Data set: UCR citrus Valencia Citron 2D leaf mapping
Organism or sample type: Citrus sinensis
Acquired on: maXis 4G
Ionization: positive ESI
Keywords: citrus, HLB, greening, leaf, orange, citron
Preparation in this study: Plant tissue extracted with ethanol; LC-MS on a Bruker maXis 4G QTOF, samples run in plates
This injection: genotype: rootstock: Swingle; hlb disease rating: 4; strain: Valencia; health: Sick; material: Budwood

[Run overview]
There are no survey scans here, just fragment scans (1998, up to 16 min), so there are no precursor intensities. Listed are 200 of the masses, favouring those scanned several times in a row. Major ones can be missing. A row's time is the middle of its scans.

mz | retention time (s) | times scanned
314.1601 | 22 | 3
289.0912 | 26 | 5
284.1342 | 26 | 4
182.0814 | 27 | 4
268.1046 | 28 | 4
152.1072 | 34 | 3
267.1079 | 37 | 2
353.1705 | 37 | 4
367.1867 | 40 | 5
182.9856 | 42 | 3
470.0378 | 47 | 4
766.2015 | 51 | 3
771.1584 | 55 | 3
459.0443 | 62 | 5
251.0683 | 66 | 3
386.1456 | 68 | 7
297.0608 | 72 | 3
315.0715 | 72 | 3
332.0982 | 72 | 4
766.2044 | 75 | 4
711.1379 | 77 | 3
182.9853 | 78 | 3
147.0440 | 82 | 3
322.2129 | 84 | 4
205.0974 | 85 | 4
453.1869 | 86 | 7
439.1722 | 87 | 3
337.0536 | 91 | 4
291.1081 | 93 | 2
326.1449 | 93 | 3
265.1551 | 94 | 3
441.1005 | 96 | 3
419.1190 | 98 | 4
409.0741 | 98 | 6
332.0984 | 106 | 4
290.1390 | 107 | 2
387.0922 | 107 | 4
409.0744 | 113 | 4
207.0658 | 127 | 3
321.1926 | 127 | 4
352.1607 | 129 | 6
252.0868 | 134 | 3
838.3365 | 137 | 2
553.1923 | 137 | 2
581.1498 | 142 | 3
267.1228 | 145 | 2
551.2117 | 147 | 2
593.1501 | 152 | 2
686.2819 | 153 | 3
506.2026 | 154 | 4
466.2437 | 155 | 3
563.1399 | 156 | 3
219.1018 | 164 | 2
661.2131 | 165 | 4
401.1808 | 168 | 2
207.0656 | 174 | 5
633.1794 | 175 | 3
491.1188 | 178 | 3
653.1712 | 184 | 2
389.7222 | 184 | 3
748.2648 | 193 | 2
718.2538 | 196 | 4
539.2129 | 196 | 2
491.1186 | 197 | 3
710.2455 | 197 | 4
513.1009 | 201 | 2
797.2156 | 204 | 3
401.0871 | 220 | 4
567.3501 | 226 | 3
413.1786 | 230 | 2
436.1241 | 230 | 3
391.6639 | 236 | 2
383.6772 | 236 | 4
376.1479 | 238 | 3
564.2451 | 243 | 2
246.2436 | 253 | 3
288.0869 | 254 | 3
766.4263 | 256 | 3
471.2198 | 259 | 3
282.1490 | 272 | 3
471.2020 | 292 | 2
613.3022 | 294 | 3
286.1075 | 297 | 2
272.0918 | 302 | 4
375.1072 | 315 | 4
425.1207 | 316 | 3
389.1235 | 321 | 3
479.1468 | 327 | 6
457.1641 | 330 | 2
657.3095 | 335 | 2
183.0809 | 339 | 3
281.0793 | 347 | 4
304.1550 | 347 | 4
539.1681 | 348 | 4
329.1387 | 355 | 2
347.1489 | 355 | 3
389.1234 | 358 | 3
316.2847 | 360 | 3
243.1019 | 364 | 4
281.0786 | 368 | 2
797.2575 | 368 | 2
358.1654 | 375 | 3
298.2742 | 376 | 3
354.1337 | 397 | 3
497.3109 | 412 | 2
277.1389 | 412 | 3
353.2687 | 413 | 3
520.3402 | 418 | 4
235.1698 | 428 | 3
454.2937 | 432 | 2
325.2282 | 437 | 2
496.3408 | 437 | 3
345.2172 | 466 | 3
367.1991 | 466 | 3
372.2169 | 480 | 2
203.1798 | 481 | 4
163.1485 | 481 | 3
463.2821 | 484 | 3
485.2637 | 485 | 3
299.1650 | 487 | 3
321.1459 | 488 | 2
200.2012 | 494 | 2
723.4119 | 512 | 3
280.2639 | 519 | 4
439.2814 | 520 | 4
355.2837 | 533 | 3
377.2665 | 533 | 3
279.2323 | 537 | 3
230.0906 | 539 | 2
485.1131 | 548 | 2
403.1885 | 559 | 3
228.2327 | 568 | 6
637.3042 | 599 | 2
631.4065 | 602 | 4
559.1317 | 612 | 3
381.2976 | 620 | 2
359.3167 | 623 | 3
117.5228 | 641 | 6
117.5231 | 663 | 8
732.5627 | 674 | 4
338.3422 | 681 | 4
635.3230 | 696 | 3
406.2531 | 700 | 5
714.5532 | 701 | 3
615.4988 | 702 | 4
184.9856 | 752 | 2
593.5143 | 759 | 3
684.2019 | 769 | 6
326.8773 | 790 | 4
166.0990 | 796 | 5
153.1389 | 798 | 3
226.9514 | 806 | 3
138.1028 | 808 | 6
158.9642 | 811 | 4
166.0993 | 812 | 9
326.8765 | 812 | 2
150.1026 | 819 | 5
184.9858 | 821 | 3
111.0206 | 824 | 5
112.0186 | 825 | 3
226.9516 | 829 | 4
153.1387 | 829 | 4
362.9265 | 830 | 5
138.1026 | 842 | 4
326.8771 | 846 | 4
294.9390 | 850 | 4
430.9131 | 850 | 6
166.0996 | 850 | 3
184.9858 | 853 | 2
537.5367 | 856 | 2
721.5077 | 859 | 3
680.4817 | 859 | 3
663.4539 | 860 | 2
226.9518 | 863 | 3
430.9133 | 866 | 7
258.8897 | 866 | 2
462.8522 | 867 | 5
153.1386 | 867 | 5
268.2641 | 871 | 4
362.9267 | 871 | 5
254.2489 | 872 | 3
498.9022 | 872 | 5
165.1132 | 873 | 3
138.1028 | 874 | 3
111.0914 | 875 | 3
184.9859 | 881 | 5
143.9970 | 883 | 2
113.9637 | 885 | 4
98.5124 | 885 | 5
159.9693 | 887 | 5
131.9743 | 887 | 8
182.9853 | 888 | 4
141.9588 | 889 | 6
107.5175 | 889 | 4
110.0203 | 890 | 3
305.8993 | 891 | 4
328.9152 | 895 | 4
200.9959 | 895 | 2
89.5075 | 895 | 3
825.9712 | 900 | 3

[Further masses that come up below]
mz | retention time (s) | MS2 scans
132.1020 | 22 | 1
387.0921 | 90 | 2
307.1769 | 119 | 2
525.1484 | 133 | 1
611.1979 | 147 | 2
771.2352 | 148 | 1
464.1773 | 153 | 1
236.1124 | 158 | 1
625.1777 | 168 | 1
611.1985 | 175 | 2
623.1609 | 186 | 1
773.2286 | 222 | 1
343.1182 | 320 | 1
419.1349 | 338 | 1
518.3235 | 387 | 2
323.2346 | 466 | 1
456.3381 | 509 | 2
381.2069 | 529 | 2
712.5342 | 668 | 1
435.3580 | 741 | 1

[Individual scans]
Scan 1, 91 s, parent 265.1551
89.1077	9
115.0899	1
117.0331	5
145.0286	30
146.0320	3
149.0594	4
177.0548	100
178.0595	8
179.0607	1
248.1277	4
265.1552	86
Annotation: [M+H]+, C14H20N2O3, COc1cc(C=CC(=O)NCCCCN)ccc1O, Feruloylputrescine [level 2]. Compound class: Cinnamic acids and derivatives.
Assigned peaks: m/z 265.1552 precursor; m/z 248.1277 C14H18NO3+; m/z 177.0548 C10H9O3+ feruloyl acylium; m/z 149.0594 C9H9O2+; m/z 145.0286 C9H5O2+; m/z 117.0331 C8H5O+; m/z 89.1077 C4H13N2+

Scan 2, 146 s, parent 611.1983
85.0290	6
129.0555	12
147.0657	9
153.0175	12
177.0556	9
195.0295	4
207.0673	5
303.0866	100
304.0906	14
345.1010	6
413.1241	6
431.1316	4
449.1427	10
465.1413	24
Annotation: Formula C28H34O15, ion [M+H]+. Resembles Hesperidin (COc1ccc(C2CC(=O)c3c(O)cc(OC4OC(COC5OC(C)C(O)C(O)C5O)C(O)C(O)C4O)cc3O2)cc1O) but not peak for peak; possibly an isomer. The isomer 7-[(2-O-alpha-L-Rhamnopyranosyl-beta-D-glucopyranosyl)oxy]-4',5-dihydroxy-3'-methoxyflavanone (COc1cc(C2CC(=O)c3c(O)cc(OC4OC(CO)C(O)C(O)C4OC4OC(C)C(O)C(O)C4O)cc3O2)ccc1O) fits about as well.
Assigned peaks: m/z 465.1413 C22H25O11+; m/z 449.1427 C22H25O10+; m/z 413.1241 C22H21O8+; m/z 303.0866 C16H15O6+; m/z 195.0295 C9H7O5+; m/z 177.0556 C10H9O3+; m/z 153.0175 C7H5O4+; m/z 147.0657 C6H11O4+; m/z 129.0555 C6H9O3+; m/z 85.0290 C4H5O2+

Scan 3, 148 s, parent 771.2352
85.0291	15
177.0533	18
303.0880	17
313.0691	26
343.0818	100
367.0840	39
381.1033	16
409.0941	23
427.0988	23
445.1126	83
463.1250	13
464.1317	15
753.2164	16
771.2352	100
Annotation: Tentatively 7-O-[alpha-rhamnosyl-(1->2)-glucosyl]isoscoparin, COc1cc(-c2cc(=O)c3c(O)c(C4OC(CO)C(O)C(O)C4O)c(OC4OC(CO)C(O)C(O)C4OC4OC(C)C(O)C(O)C4O)cc3o2)ccc1O or a related isomer (C34H42O20, [M+H]+). Confidence 0.52.
Assigned peaks: m/z 771.2352 precursor; m/z 464.1317 C22H24O11+•; m/z 463.1250 C22H23O11+; m/z 445.1126 C22H21O10+; m/z 409.0941 C22H17O8+; m/z 381.1033 C14H21O12+; m/z 343.0818 C18H15O7+; m/z 303.0880 C16H15O6+; m/z 85.0291 C4H5O2+

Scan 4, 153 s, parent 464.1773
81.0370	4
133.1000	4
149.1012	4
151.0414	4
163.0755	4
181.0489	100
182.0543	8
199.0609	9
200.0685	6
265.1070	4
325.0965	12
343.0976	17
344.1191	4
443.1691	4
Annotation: Tentatively COc1cc(C(=O)OCC2OC(OC(C)(C)C(=O)O)C(O)C(O)C2O)cc(OC)c1O or a related isomer (C19H26O12, [M+NH4]+). Confidence 0.61.
Structure candidates for C19H26O12 [M+NH4]+, most likely first: COc1cc(C(=O)OCC2OC(OC(C)(C)C(=O)O)C(O)C(O)C2O)cc(OC)c1O, p=0.40; other, p=0.60
Assigned peaks: m/z 344.1191 C11H22NO11+; m/z 199.0609 C9H11O5+; m/z 181.0489 C9H9O4+

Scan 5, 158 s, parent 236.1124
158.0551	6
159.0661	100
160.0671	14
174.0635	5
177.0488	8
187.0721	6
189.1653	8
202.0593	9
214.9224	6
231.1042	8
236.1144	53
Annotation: Likely triacetin, CC(=O)OCC(COC(C)=O)OC(C)=O (C9H14O6, [M+NH4]+). This scan alone may not settle the call. Confidence 0.83.
Structure candidates for C9H14O6 [M+NH4]+, most likely first: triacetin, CC(=O)OCC(COC(C)=O)OC(C)=O, p=0.83; other, p=0.17
Assigned peaks: m/z 236.1144 precursor; m/z 159.0661 C7H11O4+

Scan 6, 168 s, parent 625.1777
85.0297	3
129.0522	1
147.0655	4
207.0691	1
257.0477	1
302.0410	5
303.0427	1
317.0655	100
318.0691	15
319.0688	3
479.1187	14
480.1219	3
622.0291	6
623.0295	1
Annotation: Level 2: isorhamnetin-3-O-rutinoside | C28H32O16 | [M+H]+ | COc1cc(-c2oc3cc(O)cc(O)c3c(=O)c2OC2OC(COC3OC(C)C(O)C(O)C3O)C(O)C(O)C2O)ccc1O The spectrum does not separate it from Isorhamnetin 3-O-neohesperidoside (COc1cc(-c2oc3cc(O)cc(O)c3c(=O)c2OC2OC(CO)C(O)C(O)C2OC2OC(C)C(O)C(O)C2O)ccc1O).
Assigned peaks: m/z 479.1187 C22H23O12+; m/z 317.0655 C16H13O7+; m/z 147.0655 C6H11O4+

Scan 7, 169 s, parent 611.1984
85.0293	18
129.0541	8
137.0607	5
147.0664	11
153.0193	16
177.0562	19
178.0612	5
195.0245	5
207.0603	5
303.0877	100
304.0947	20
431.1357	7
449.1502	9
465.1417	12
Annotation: [M+H]+ of C28H34O15. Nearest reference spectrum Neohesperidin, COc1ccc(C2CC(=O)c3c(O)cc(OC4OC(CO)C(O)C(O)C4OC4OC(C)C(O)C(O)C4O)cc3O2)cc1O; the fit is partial, so an isomer is as likely. The spectrum does not separate it from 7-[(2-O-alpha-L-Rhamnopyranosyl-beta-D-glucopyranosyl)oxy]-4',5-dihydroxy-3'-methoxyflavanone (COc1cc(C2CC(=O)c3c(O)cc(OC4OC(CO)C(O)C(O)C4OC4OC(C)C(O)C(O)C4O)cc3O2)ccc1O). Class: Flavonoids.
Assigned peaks: m/z 465.1417 C22H25O11+; m/z 431.1357 C22H23O9+; m/z 304.0947 C16H16O6+•; m/z 303.0877 C16H15O6+; m/z 153.0193 C7H5O4+; m/z 137.0607 C8H9O2+; m/z 129.0541 C6H9O3+; m/z 85.0293 C4H5O2+

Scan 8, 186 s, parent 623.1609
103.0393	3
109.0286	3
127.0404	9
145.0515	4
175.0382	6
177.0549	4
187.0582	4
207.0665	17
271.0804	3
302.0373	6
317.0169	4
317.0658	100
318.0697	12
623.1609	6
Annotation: Tentatively COc1cc(-c2oc3cc(O)cc(O)c3c(=O)c2OC2OC(COC(=O)CC(C)(O)CC(=O)O)C(O)C(O)C2O)ccc1O or a related isomer (C28H30O16, [M+H]+). Confidence 0.55.
Assigned peaks: m/z 623.1609 precursor; m/z 317.0658 C16H13O7+; m/z 207.0665 C11H11O4+; m/z 175.0382 C10H7O3+

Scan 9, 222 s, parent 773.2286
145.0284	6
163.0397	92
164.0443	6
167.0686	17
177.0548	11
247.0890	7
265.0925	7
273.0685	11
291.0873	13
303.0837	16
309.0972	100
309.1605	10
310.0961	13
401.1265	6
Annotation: Tentatively COc1ccc(C2CC(=O)c3c(O)cc(OC4OC(COC5OC(C)C(O)C(O)C5O)C(O)C(OC(=O)C=Cc5ccc(O)c(O)c5)C4O)cc3O2)cc1O or a related isomer (C37H40O18, [M+H]+). Confidence 0.50.
Assigned peaks: m/z 309.0972 C15H17O7+; m/z 291.0873 C15H15O6+; m/z 265.0925 C10H17O8+; m/z 177.0548 C10H9O3+; m/z 163.0397 C9H7O3+; m/z 145.0284 C9H5O2+

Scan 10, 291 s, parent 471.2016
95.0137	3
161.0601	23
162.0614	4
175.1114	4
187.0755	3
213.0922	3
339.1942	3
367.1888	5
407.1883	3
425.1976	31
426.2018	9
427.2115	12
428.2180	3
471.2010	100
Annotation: [M+H]+ of C26H30O8: Limonin, CC1(C)OC2CC(=O)OCC23C1CC(=O)C1(C)C3CCC2(C)C(c3ccoc3)OC(=O)C3OC321, or an isomer much like it. Confidence 0.96.
Structure candidates for C26H30O8 [M+H]+, most likely first: Limonin, CC1(C)OC2CC(=O)OCC23C1CC(=O)C1(C)C3CCC2(C)C(c3ccoc3)OC(=O)C3OC321, p=0.49; other, p=0.51
Assigned peaks: m/z 471.2010 precursor; m/z 427.2115 C25H31O6+; m/z 425.1976 C25H29O6+; m/z 339.1942 C22H27O3+; m/z 213.0922 C14H13O2+; m/z 187.0755 C12H11O2+; m/z 175.1114 C12H15O+; m/z 161.0601 C10H9O2+; m/z 95.0137 C5H3O2+

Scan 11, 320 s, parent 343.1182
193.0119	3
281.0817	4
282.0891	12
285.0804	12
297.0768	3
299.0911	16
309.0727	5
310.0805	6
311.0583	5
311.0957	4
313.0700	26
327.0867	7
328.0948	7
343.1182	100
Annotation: [M+H]+ of C19H18O6: Scutellarein tetramethyl ether, COc1ccc(-c2cc(=O)c3c(OC)c(OC)c(OC)cc3o2)cc1, or an isomer much like it. Confidence 0.96.
Structure candidates for C19H18O6 [M+H]+, most likely first: Scutellarein tetramethyl ether, COc1ccc(-c2cc(=O)c3c(OC)c(OC)c(OC)cc3o2)cc1, p=0.39; 2-(4-hydroxy-3-methylphenyl)-5,6,7-trimethoxychromen-4-one, COc1cc2oc(-c3ccc(O)c(C)c3)cc(=O)c2c(OC)c1OC, p=0.03; other, p=0.58
Assigned peaks: m/z 343.1182 precursor; m/z 328.0948 C18H16O6+•; m/z 327.0867 C18H15O6+; m/z 313.0700 C17H13O6+; m/z 299.0911 C17H15O5+; m/z 297.0768 C17H13O5+; m/z 282.0891 C17H14O4+•; m/z 281.0817 C17H13O4+

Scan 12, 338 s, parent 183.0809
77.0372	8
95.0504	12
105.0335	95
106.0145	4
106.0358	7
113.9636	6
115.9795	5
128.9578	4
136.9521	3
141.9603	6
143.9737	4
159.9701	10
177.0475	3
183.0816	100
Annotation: C13H10O, seen as [M+H]+; assigned to Benzophenone, O=C(c1ccccc1)c1ccccc1. Confidence 0.90. Class: Benzene and substituted derivatives.
Structure candidates for C13H10O [M+H]+, most likely first: Benzophenone, O=C(c1ccccc1)c1ccccc1, p=0.90; other, p=0.10
Assigned peaks: m/z 183.0816 precursor; m/z 105.0335 C7H5O+ benzoyl

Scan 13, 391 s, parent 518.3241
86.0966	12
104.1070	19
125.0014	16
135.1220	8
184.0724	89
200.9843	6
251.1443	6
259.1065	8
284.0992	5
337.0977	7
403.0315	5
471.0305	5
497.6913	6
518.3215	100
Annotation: Fragments are those of a lysophosphatidylcholine. Mass fits LPC 18:3, C26H48NO7P, as [M+H]+. Double-bond position and branching are not determined.
Assigned peaks: m/z 518.3215 precursor; m/z 251.1443 C18H19O+; m/z 104.1070 C5H14NO+; m/z 86.0966 C5H12N+

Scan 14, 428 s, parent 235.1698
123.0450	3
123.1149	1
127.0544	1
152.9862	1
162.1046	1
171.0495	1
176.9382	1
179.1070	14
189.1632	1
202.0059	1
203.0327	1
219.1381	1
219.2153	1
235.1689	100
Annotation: Likely 3,5-Ditert-butyl-4-hydroxybenzaldehyde, CC(C)(C)c1cc(C=O)cc(C(C)(C)C)c1O (C15H22O2, [M+H]+). Confidence 0.86.
Structure candidates for C15H22O2 [M+H]+, most likely first: 3,5-Ditert-butyl-4-hydroxybenzaldehyde, CC(C)(C)c1cc(C=O)cc(C(C)(C)C)c1O, p=0.86; 3,5-Di-tert-butylsalicylaldehyde, CC(C)(C)c1cc(C=O)c(O)c(C(C)(C)C)c1, p=0.05; other, p=0.09
Assigned peaks: m/z 235.1689 precursor; m/z 219.1381 C14H19O2+; m/z 189.1632 C14H21+; m/z 179.1070 C11H15O2+; m/z 127.0544 C10H7+; m/z 123.0450 C7H7O2+

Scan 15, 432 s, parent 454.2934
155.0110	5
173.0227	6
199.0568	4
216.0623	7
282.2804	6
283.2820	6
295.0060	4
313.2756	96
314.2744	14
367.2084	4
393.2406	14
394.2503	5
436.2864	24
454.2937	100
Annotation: Lipid: LPE 16:0 (C21H44NO7P, [M+H]+).
Assigned peaks: m/z 454.2937 precursor; m/z 393.2406 C19H38O6P+; m/z 313.2756 C19H37O3+; m/z 282.2804 C18H36NO+; m/z 155.0110 C3H8O5P+

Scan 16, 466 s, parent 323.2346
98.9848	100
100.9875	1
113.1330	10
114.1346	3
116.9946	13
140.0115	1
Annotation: [M+H]+ of C16H35O4P; best candidate, uncertain: Bis(2-ethylhexyl) phosphate, CCCCC(CC)COP(=O)(O)OCC(CC)CCCC. Confidence 0.62. Class: Organic phosphoric acids and derivatives.
Structure candidates for C16H35O4P [M+H]+, most likely first: Bis(2-ethylhexyl) phosphate, CCCCC(CC)COP(=O)(O)OCC(CC)CCCC, p=0.62; other, p=0.38
Assigned peaks: m/z 113.1330 C8H17+; m/z 98.9848 H4O4P+

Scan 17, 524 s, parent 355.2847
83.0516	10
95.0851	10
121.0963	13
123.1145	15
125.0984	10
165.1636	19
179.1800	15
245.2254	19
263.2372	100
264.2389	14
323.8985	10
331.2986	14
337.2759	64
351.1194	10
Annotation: Tentatively the lipid MG 18:2 (C21H38O4, [M+H]+). Confidence 0.69.
Assigned peaks: m/z 337.2759 C21H37O3+; m/z 263.2372 C18H31O+; m/z 179.1800 C13H23+; m/z 165.1636 C12H21+; m/z 95.0851 C7H11+

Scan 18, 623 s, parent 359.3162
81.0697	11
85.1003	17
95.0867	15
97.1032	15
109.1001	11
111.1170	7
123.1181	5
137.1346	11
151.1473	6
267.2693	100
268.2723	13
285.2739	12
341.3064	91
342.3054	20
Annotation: Tentatively the lipid MG 18:0 (C21H42O4, [M+H]+). This scan alone may not settle the call. Confidence 0.54.
Assigned peaks: m/z 341.3064 C21H41O3+; m/z 267.2693 C18H35O+; m/z 111.1170 C8H15+; m/z 81.0697 C6H9+

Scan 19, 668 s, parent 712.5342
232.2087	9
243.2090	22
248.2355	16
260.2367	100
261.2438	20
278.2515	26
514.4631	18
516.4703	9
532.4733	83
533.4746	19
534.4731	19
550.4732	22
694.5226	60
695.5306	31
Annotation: Tentatively the lipid HexCer 34:3;O3 (C40H73NO9, [M+H]+). Confidence 0.65.
Assigned peaks: m/z 695.5306 C40H73NO8+•; m/z 550.4732 C38H62O2+•; m/z 534.4731 C30H64NO6+; m/z 532.4733 C34H62NO3+; m/z 514.4631 C34H60NO2+; m/z 261.2438 C15H33O3+; m/z 260.2367 C18H30N+

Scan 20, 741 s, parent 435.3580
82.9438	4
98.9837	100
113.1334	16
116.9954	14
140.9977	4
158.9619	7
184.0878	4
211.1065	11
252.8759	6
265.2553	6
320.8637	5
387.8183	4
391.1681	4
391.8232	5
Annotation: Tentatively Tris(2-ethylhexyl)phosphate, CCCCC(CC)COP(=O)(OCC(CC)CCCC)OCC(CC)CCCC or a related isomer (C24H51O4P, [M+H]+). Confidence 0.56. Class: Organic phosphoric acids and derivatives. This scan alone may not settle the call.
Structure candidates for C24H51O4P [M+H]+, most likely first: Tris(2-ethylhexyl)phosphate, CCCCC(CC)COP(=O)(OCC(CC)CCCC)OCC(CC)CCCC, p=0.31; trioctyl phosphate, CCCCCCCCOP(=O)(OCCCCCCCC)OCCCCCCCC, p=0.03; other, p=0.66
Assigned peaks: m/z 113.1334 C8H17+; m/z 98.9837 H4O4P+

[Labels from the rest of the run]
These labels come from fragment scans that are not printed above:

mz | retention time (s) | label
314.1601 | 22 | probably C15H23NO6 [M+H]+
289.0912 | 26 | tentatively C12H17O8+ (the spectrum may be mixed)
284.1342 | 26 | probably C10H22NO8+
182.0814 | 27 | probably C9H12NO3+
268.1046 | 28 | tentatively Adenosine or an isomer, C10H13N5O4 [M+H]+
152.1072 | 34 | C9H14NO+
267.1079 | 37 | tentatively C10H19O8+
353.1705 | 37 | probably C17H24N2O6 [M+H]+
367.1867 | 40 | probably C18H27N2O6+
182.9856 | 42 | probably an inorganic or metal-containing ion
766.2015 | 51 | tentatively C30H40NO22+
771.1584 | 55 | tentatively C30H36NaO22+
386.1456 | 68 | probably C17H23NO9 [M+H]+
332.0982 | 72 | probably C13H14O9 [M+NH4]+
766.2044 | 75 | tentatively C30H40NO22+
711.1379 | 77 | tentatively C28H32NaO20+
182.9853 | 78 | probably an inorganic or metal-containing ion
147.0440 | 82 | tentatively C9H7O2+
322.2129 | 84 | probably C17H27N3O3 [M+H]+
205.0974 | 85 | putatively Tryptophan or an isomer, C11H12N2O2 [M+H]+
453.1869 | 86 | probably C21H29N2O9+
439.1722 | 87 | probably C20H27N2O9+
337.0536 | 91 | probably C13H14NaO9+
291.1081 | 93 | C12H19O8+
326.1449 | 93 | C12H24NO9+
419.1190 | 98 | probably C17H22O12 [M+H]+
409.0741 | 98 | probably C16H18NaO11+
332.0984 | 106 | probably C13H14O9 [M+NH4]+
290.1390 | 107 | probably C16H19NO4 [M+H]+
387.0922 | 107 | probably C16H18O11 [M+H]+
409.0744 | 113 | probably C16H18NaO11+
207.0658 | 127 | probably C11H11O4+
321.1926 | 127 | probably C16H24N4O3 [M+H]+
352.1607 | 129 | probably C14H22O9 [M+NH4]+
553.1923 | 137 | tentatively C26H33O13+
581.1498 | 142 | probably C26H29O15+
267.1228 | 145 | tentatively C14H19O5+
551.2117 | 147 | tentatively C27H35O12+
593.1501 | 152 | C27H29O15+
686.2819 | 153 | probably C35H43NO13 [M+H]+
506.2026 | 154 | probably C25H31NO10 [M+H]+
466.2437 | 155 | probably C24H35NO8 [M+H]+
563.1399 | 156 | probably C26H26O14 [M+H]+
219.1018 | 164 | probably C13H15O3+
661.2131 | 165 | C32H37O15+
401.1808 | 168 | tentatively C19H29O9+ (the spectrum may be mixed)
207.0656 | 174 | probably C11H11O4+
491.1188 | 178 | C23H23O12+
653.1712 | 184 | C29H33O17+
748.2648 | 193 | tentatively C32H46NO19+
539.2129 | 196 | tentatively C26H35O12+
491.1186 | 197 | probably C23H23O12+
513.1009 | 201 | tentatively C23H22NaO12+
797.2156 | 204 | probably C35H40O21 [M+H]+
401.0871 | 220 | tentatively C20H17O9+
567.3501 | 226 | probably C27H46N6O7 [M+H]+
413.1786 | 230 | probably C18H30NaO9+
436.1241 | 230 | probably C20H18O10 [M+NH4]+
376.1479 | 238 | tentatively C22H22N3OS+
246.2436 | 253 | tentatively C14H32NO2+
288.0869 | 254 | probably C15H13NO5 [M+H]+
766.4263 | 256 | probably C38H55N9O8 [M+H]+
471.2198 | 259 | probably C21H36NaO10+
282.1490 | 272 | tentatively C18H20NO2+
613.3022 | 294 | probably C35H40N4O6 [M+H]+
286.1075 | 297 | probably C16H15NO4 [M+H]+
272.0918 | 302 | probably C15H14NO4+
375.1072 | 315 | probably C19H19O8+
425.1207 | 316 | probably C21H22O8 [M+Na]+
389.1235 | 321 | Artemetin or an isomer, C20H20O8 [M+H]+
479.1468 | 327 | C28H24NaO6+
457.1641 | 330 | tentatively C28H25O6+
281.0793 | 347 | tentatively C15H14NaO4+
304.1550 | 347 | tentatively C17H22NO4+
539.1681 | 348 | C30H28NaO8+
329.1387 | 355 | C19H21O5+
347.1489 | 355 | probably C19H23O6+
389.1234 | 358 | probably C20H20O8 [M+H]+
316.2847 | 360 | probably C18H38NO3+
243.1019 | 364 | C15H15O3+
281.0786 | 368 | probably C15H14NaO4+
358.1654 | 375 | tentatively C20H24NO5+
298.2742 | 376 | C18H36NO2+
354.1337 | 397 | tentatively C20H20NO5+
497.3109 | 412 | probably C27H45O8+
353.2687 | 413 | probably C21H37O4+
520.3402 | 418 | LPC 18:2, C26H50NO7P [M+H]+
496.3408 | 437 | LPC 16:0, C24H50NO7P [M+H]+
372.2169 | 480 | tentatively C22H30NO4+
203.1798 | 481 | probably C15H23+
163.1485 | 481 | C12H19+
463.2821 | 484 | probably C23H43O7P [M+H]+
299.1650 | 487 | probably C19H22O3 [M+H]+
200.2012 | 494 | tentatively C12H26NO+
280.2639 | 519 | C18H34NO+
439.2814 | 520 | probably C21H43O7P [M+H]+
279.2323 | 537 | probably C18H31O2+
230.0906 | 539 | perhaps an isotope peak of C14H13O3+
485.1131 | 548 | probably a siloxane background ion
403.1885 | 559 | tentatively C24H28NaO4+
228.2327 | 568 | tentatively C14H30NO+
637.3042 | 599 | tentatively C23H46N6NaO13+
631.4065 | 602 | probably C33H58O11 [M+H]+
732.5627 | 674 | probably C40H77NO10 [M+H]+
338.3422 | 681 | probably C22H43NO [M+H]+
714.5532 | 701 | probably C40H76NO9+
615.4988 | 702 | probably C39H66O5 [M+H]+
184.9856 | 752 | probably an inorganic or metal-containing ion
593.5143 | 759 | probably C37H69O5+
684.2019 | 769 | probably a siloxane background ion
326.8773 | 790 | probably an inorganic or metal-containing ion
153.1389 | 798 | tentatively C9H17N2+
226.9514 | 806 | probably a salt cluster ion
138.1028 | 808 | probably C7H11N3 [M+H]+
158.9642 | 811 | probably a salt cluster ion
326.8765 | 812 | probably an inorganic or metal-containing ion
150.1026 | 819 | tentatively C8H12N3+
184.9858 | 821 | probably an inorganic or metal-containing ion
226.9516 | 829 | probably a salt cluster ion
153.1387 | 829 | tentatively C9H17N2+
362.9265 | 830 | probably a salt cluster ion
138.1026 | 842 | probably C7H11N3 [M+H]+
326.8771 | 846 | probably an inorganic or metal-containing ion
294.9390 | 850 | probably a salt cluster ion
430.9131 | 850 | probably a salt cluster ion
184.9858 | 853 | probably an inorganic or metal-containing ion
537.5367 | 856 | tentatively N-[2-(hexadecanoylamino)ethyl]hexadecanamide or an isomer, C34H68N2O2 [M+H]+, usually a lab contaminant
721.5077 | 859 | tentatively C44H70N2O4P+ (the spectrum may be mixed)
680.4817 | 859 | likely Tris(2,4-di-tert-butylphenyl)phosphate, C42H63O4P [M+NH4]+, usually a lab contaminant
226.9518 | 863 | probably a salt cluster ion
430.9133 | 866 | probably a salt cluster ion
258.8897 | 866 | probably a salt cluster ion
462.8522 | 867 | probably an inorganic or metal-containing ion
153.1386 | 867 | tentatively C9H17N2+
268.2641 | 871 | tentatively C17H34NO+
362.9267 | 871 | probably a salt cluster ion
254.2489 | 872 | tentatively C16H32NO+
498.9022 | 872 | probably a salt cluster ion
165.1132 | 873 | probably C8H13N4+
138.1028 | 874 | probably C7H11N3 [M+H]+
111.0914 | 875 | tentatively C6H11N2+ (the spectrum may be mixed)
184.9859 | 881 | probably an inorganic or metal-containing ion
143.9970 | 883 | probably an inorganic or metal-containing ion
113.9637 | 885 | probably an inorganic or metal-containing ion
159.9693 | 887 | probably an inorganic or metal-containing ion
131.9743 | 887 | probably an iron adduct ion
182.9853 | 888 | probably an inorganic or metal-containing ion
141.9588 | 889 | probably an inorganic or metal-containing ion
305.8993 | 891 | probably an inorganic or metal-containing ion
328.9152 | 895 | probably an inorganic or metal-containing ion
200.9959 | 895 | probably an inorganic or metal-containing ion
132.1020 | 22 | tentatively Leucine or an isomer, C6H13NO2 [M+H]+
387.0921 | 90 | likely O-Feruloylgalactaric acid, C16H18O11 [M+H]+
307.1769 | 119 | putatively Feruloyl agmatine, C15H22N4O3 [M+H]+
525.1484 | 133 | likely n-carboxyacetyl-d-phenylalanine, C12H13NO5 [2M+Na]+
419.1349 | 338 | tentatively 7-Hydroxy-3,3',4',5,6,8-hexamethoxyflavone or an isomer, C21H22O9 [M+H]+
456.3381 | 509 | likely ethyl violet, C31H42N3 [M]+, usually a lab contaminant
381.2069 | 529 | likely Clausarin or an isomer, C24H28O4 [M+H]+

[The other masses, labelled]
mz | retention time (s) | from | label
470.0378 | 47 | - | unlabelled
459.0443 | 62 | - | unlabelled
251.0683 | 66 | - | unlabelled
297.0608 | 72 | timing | probably [M+H-H2O]+ of the molecule that gives 332.0982 (C13H14O9)
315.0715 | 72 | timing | probably [M+H]+ of the molecule that gives 332.0982 (C13H14O9)
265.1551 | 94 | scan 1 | putatively Feruloylputrescine, C14H20N2O3 [M+H]+
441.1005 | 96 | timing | probably [M+Na]+ of the molecule that gives 419.1190 (C17H22O12)
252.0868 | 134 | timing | probably [M+H]+ of the molecule that gives 525.1484 (likely n-carboxyacetyl-d-phenylalanine)
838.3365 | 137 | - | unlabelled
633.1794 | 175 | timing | probably [M+Na]+ of the molecule that gives 611.1985 (tentatively Neohesperidin or an isomer)
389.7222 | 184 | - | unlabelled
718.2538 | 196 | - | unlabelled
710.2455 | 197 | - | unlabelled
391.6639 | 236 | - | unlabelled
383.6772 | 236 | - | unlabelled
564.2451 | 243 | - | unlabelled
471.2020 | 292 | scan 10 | Limonin or an isomer, C26H30O8 [M+H]+
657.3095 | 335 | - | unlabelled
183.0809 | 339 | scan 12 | Benzophenone, C13H10O [M+H]+, usually a lab contaminant
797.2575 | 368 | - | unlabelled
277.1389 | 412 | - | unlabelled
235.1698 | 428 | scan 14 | likely 3,5-Ditert-butyl-4-hydroxybenzaldehyde, C15H22O2 [M+H]+, usually a lab contaminant
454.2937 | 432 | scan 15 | LPE 16:0, C21H44NO7P [M+H]+
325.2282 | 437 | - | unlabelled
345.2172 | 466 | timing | probably [M+Na]+ of the molecule that gives 323.2346 (tentatively Bis(2-ethylhexyl) phosphate), usually a lab contaminant
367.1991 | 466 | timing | probably [M+2Na-H]+ of the molecule that gives 323.2346 (tentatively Bis(2-ethylhexyl) phosphate), usually a lab contaminant
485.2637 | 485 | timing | probably [M+Na]+ of the molecule that gives 463.2821 (C23H43O7P)
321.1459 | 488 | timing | probably [M+Na]+ of the molecule that gives 299.1650 (C19H22O3)
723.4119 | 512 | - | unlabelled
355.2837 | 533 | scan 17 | tentatively MG 18:2, C21H38O4 [M+H]+
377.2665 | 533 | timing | probably [M+Na]+ of the molecule that gives 355.2837 (tentatively MG 18:2)
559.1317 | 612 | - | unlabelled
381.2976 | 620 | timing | probably [M+Na]+ of the molecule that gives 359.3167 (tentatively MG 18:0)
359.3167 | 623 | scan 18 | tentatively MG 18:0, C21H42O4 [M+H]+
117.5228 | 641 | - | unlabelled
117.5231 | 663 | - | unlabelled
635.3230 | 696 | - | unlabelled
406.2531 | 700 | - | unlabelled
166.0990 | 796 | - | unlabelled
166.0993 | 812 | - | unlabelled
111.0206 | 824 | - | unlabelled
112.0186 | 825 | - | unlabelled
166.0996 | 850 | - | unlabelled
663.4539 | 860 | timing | probably [M+H]+ of the molecule that gives 680.4817 (likely Tris(2,4-di-tert-butylphenyl)phosphate), usually a lab contaminant
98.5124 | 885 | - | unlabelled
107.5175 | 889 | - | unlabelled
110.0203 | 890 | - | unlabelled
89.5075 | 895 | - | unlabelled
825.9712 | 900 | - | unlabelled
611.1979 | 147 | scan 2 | tentatively Hesperidin or an isomer, C28H34O15 [M+H]+
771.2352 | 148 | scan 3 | tentatively 7-O-[alpha-rhamnosyl-(1->2)-glucosyl]isoscoparin or an isomer, C34H42O20 [M+H]+
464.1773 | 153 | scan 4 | tentatively COc1cc(C(=O)OCC2OC(OC(C)(C)C(=O)O)C(O)C(O)C2O)cc(OC)c1O or an isomer, C19H26O12 [M+NH4]+
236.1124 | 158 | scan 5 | likely triacetin, C9H14O6 [M+NH4]+
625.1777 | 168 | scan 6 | putatively isorhamnetin-3-O-rutinoside or an isomer, C28H32O16 [M+H]+
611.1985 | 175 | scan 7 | tentatively Neohesperidin or an isomer, C28H34O15 [M+H]+
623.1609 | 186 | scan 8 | tentatively COc1cc(-c2oc3cc(O)cc(O)c3c(=O)c2OC2OC(COC(=O)CC(C)(O)CC(=O)O)C(O)C(O)C2O)ccc1O or an isomer, C28H30O16 [M+H]+
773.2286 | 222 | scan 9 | tentatively COc1ccc(C2CC(=O)c3c(O)cc(OC4OC(COC5OC(C)C(O)C(O)C5O)C(O)C(OC(=O)C=Cc5ccc(O)c(O)c5)C4O)cc3O2)cc1O or an isomer, C37H40O18 [M+H]+
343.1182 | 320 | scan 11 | Scutellarein tetramethyl ether or an isomer, C19H18O6 [M+H]+
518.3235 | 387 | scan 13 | LPC 18:3, C26H48NO7P [M+H]+
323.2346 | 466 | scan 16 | tentatively Bis(2-ethylhexyl) phosphate, C16H35O4P [M+H]+, usually a lab contaminant
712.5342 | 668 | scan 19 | tentatively HexCer 34:3;O3, C40H73NO9 [M+H]+
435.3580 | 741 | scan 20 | tentatively Tris(2-ethylhexyl)phosphate or an isomer, C24H51O4P [M+H]+, usually a lab contaminant

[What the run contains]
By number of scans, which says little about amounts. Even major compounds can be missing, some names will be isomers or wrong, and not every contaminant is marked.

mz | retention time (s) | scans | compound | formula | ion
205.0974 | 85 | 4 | putatively Tryptophan or an isomer | C11H12N2O2 | [M+H]+
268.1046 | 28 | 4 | tentatively Adenosine or an isomer | C10H13N5O4 | [M+H]+
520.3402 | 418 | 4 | LPC 18:2 | C26H50NO7P | [M+H]+
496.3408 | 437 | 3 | LPC 16:0 | C24H50NO7P | [M+H]+
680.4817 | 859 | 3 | likely Tris(2,4-di-tert-butylphenyl)phosphate, usually a lab contaminant | C42H63O4P | [M+NH4]+
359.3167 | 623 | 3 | tentatively MG 18:0 | C21H42O4 | [M+H]+
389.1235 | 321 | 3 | Artemetin or an isomer | C20H20O8 | [M+H]+
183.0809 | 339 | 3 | Benzophenone, usually a lab contaminant | C13H10O | [M+H]+
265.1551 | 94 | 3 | putatively Feruloylputrescine | C14H20N2O3 | [M+H]+
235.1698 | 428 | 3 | likely 3,5-Ditert-butyl-4-hydroxybenzaldehyde, usually a lab contaminant | C15H22O2 | [M+H]+
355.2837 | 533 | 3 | tentatively MG 18:2 | C21H38O4 | [M+H]+
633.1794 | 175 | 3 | tentatively Neohesperidin or an isomer | C28H34O15 | probably [M+Na]+
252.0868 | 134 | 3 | likely n-carboxyacetyl-d-phenylalanine | C12H13NO5 | probably [M+H]+
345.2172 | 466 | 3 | tentatively Bis(2-ethylhexyl) phosphate, usually a lab contaminant | C16H35O4P | probably [M+Na]+
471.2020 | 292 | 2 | Limonin or an isomer | C26H30O8 | [M+H]+
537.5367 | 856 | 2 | tentatively N-[2-(hexadecanoylamino)ethyl]hexadecanamide or an isomer, usually a lab contaminant | C34H68N2O2 | [M+H]+
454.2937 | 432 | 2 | LPE 16:0 | C21H44NO7P | [M+H]+
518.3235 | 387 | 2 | LPC 18:3 | C26H48NO7P | [M+H]+
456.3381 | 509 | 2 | likely ethyl violet, usually a lab contaminant | C31H42N3 | [M]+
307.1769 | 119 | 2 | putatively Feruloyl agmatine | C15H22N4O3 | [M+H]+
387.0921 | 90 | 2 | likely O-Feruloylgalactaric acid | C16H18O11 | [M+H]+
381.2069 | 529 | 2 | likely Clausarin or an isomer | C24H28O4 | [M+H]+
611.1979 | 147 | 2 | tentatively Hesperidin or an isomer | C28H34O15 | [M+H]+
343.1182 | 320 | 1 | Scutellarein tetramethyl ether or an isomer | C19H18O6 | [M+H]+
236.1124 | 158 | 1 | likely triacetin | C9H14O6 | [M+NH4]+
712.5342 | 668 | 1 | tentatively HexCer 34:3;O3 | C40H73NO9 | [M+H]+
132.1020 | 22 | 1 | tentatively Leucine or an isomer | C6H13NO2 | [M+H]+
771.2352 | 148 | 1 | tentatively 7-O-[alpha-rhamnosyl-(1->2)-glucosyl]isoscoparin or an isomer | C34H42O20 | [M+H]+
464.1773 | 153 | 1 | tentatively COc1cc(C(=O)OCC2OC(OC(C)(C)C(=O)O)C(O)C(O)C2O)cc(OC)c1O or an isomer | C19H26O12 | [M+NH4]+
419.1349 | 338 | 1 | tentatively 7-Hydroxy-3,3',4',5,6,8-hexamethoxyflavone or an isomer | C21H22O9 | [M+H]+
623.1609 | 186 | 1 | tentatively COc1cc(-c2oc3cc(O)cc(O)c3c(=O)c2OC2OC(COC(=O)CC(C)(O)CC(=O)O)C(O)C(O)C2O)ccc1O or an isomer | C28H30O16 | [M+H]+
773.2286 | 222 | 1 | tentatively COc1ccc(C2CC(=O)c3c(O)cc(OC4OC(COC5OC(C)C(O)C(O)C5O)C(O)C(OC(=O)C=Cc5ccc(O)c(O)c5)C4O)cc3O2)cc1O or an isomer | C37H40O18 | [M+H]+
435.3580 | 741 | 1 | tentatively Tris(2-ethylhexyl)phosphate or an isomer, usually a lab contaminant | C24H51O4P | [M+H]+
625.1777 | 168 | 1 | putatively isorhamnetin-3-O-rutinoside or an isomer | C28H32O16 | [M+H]+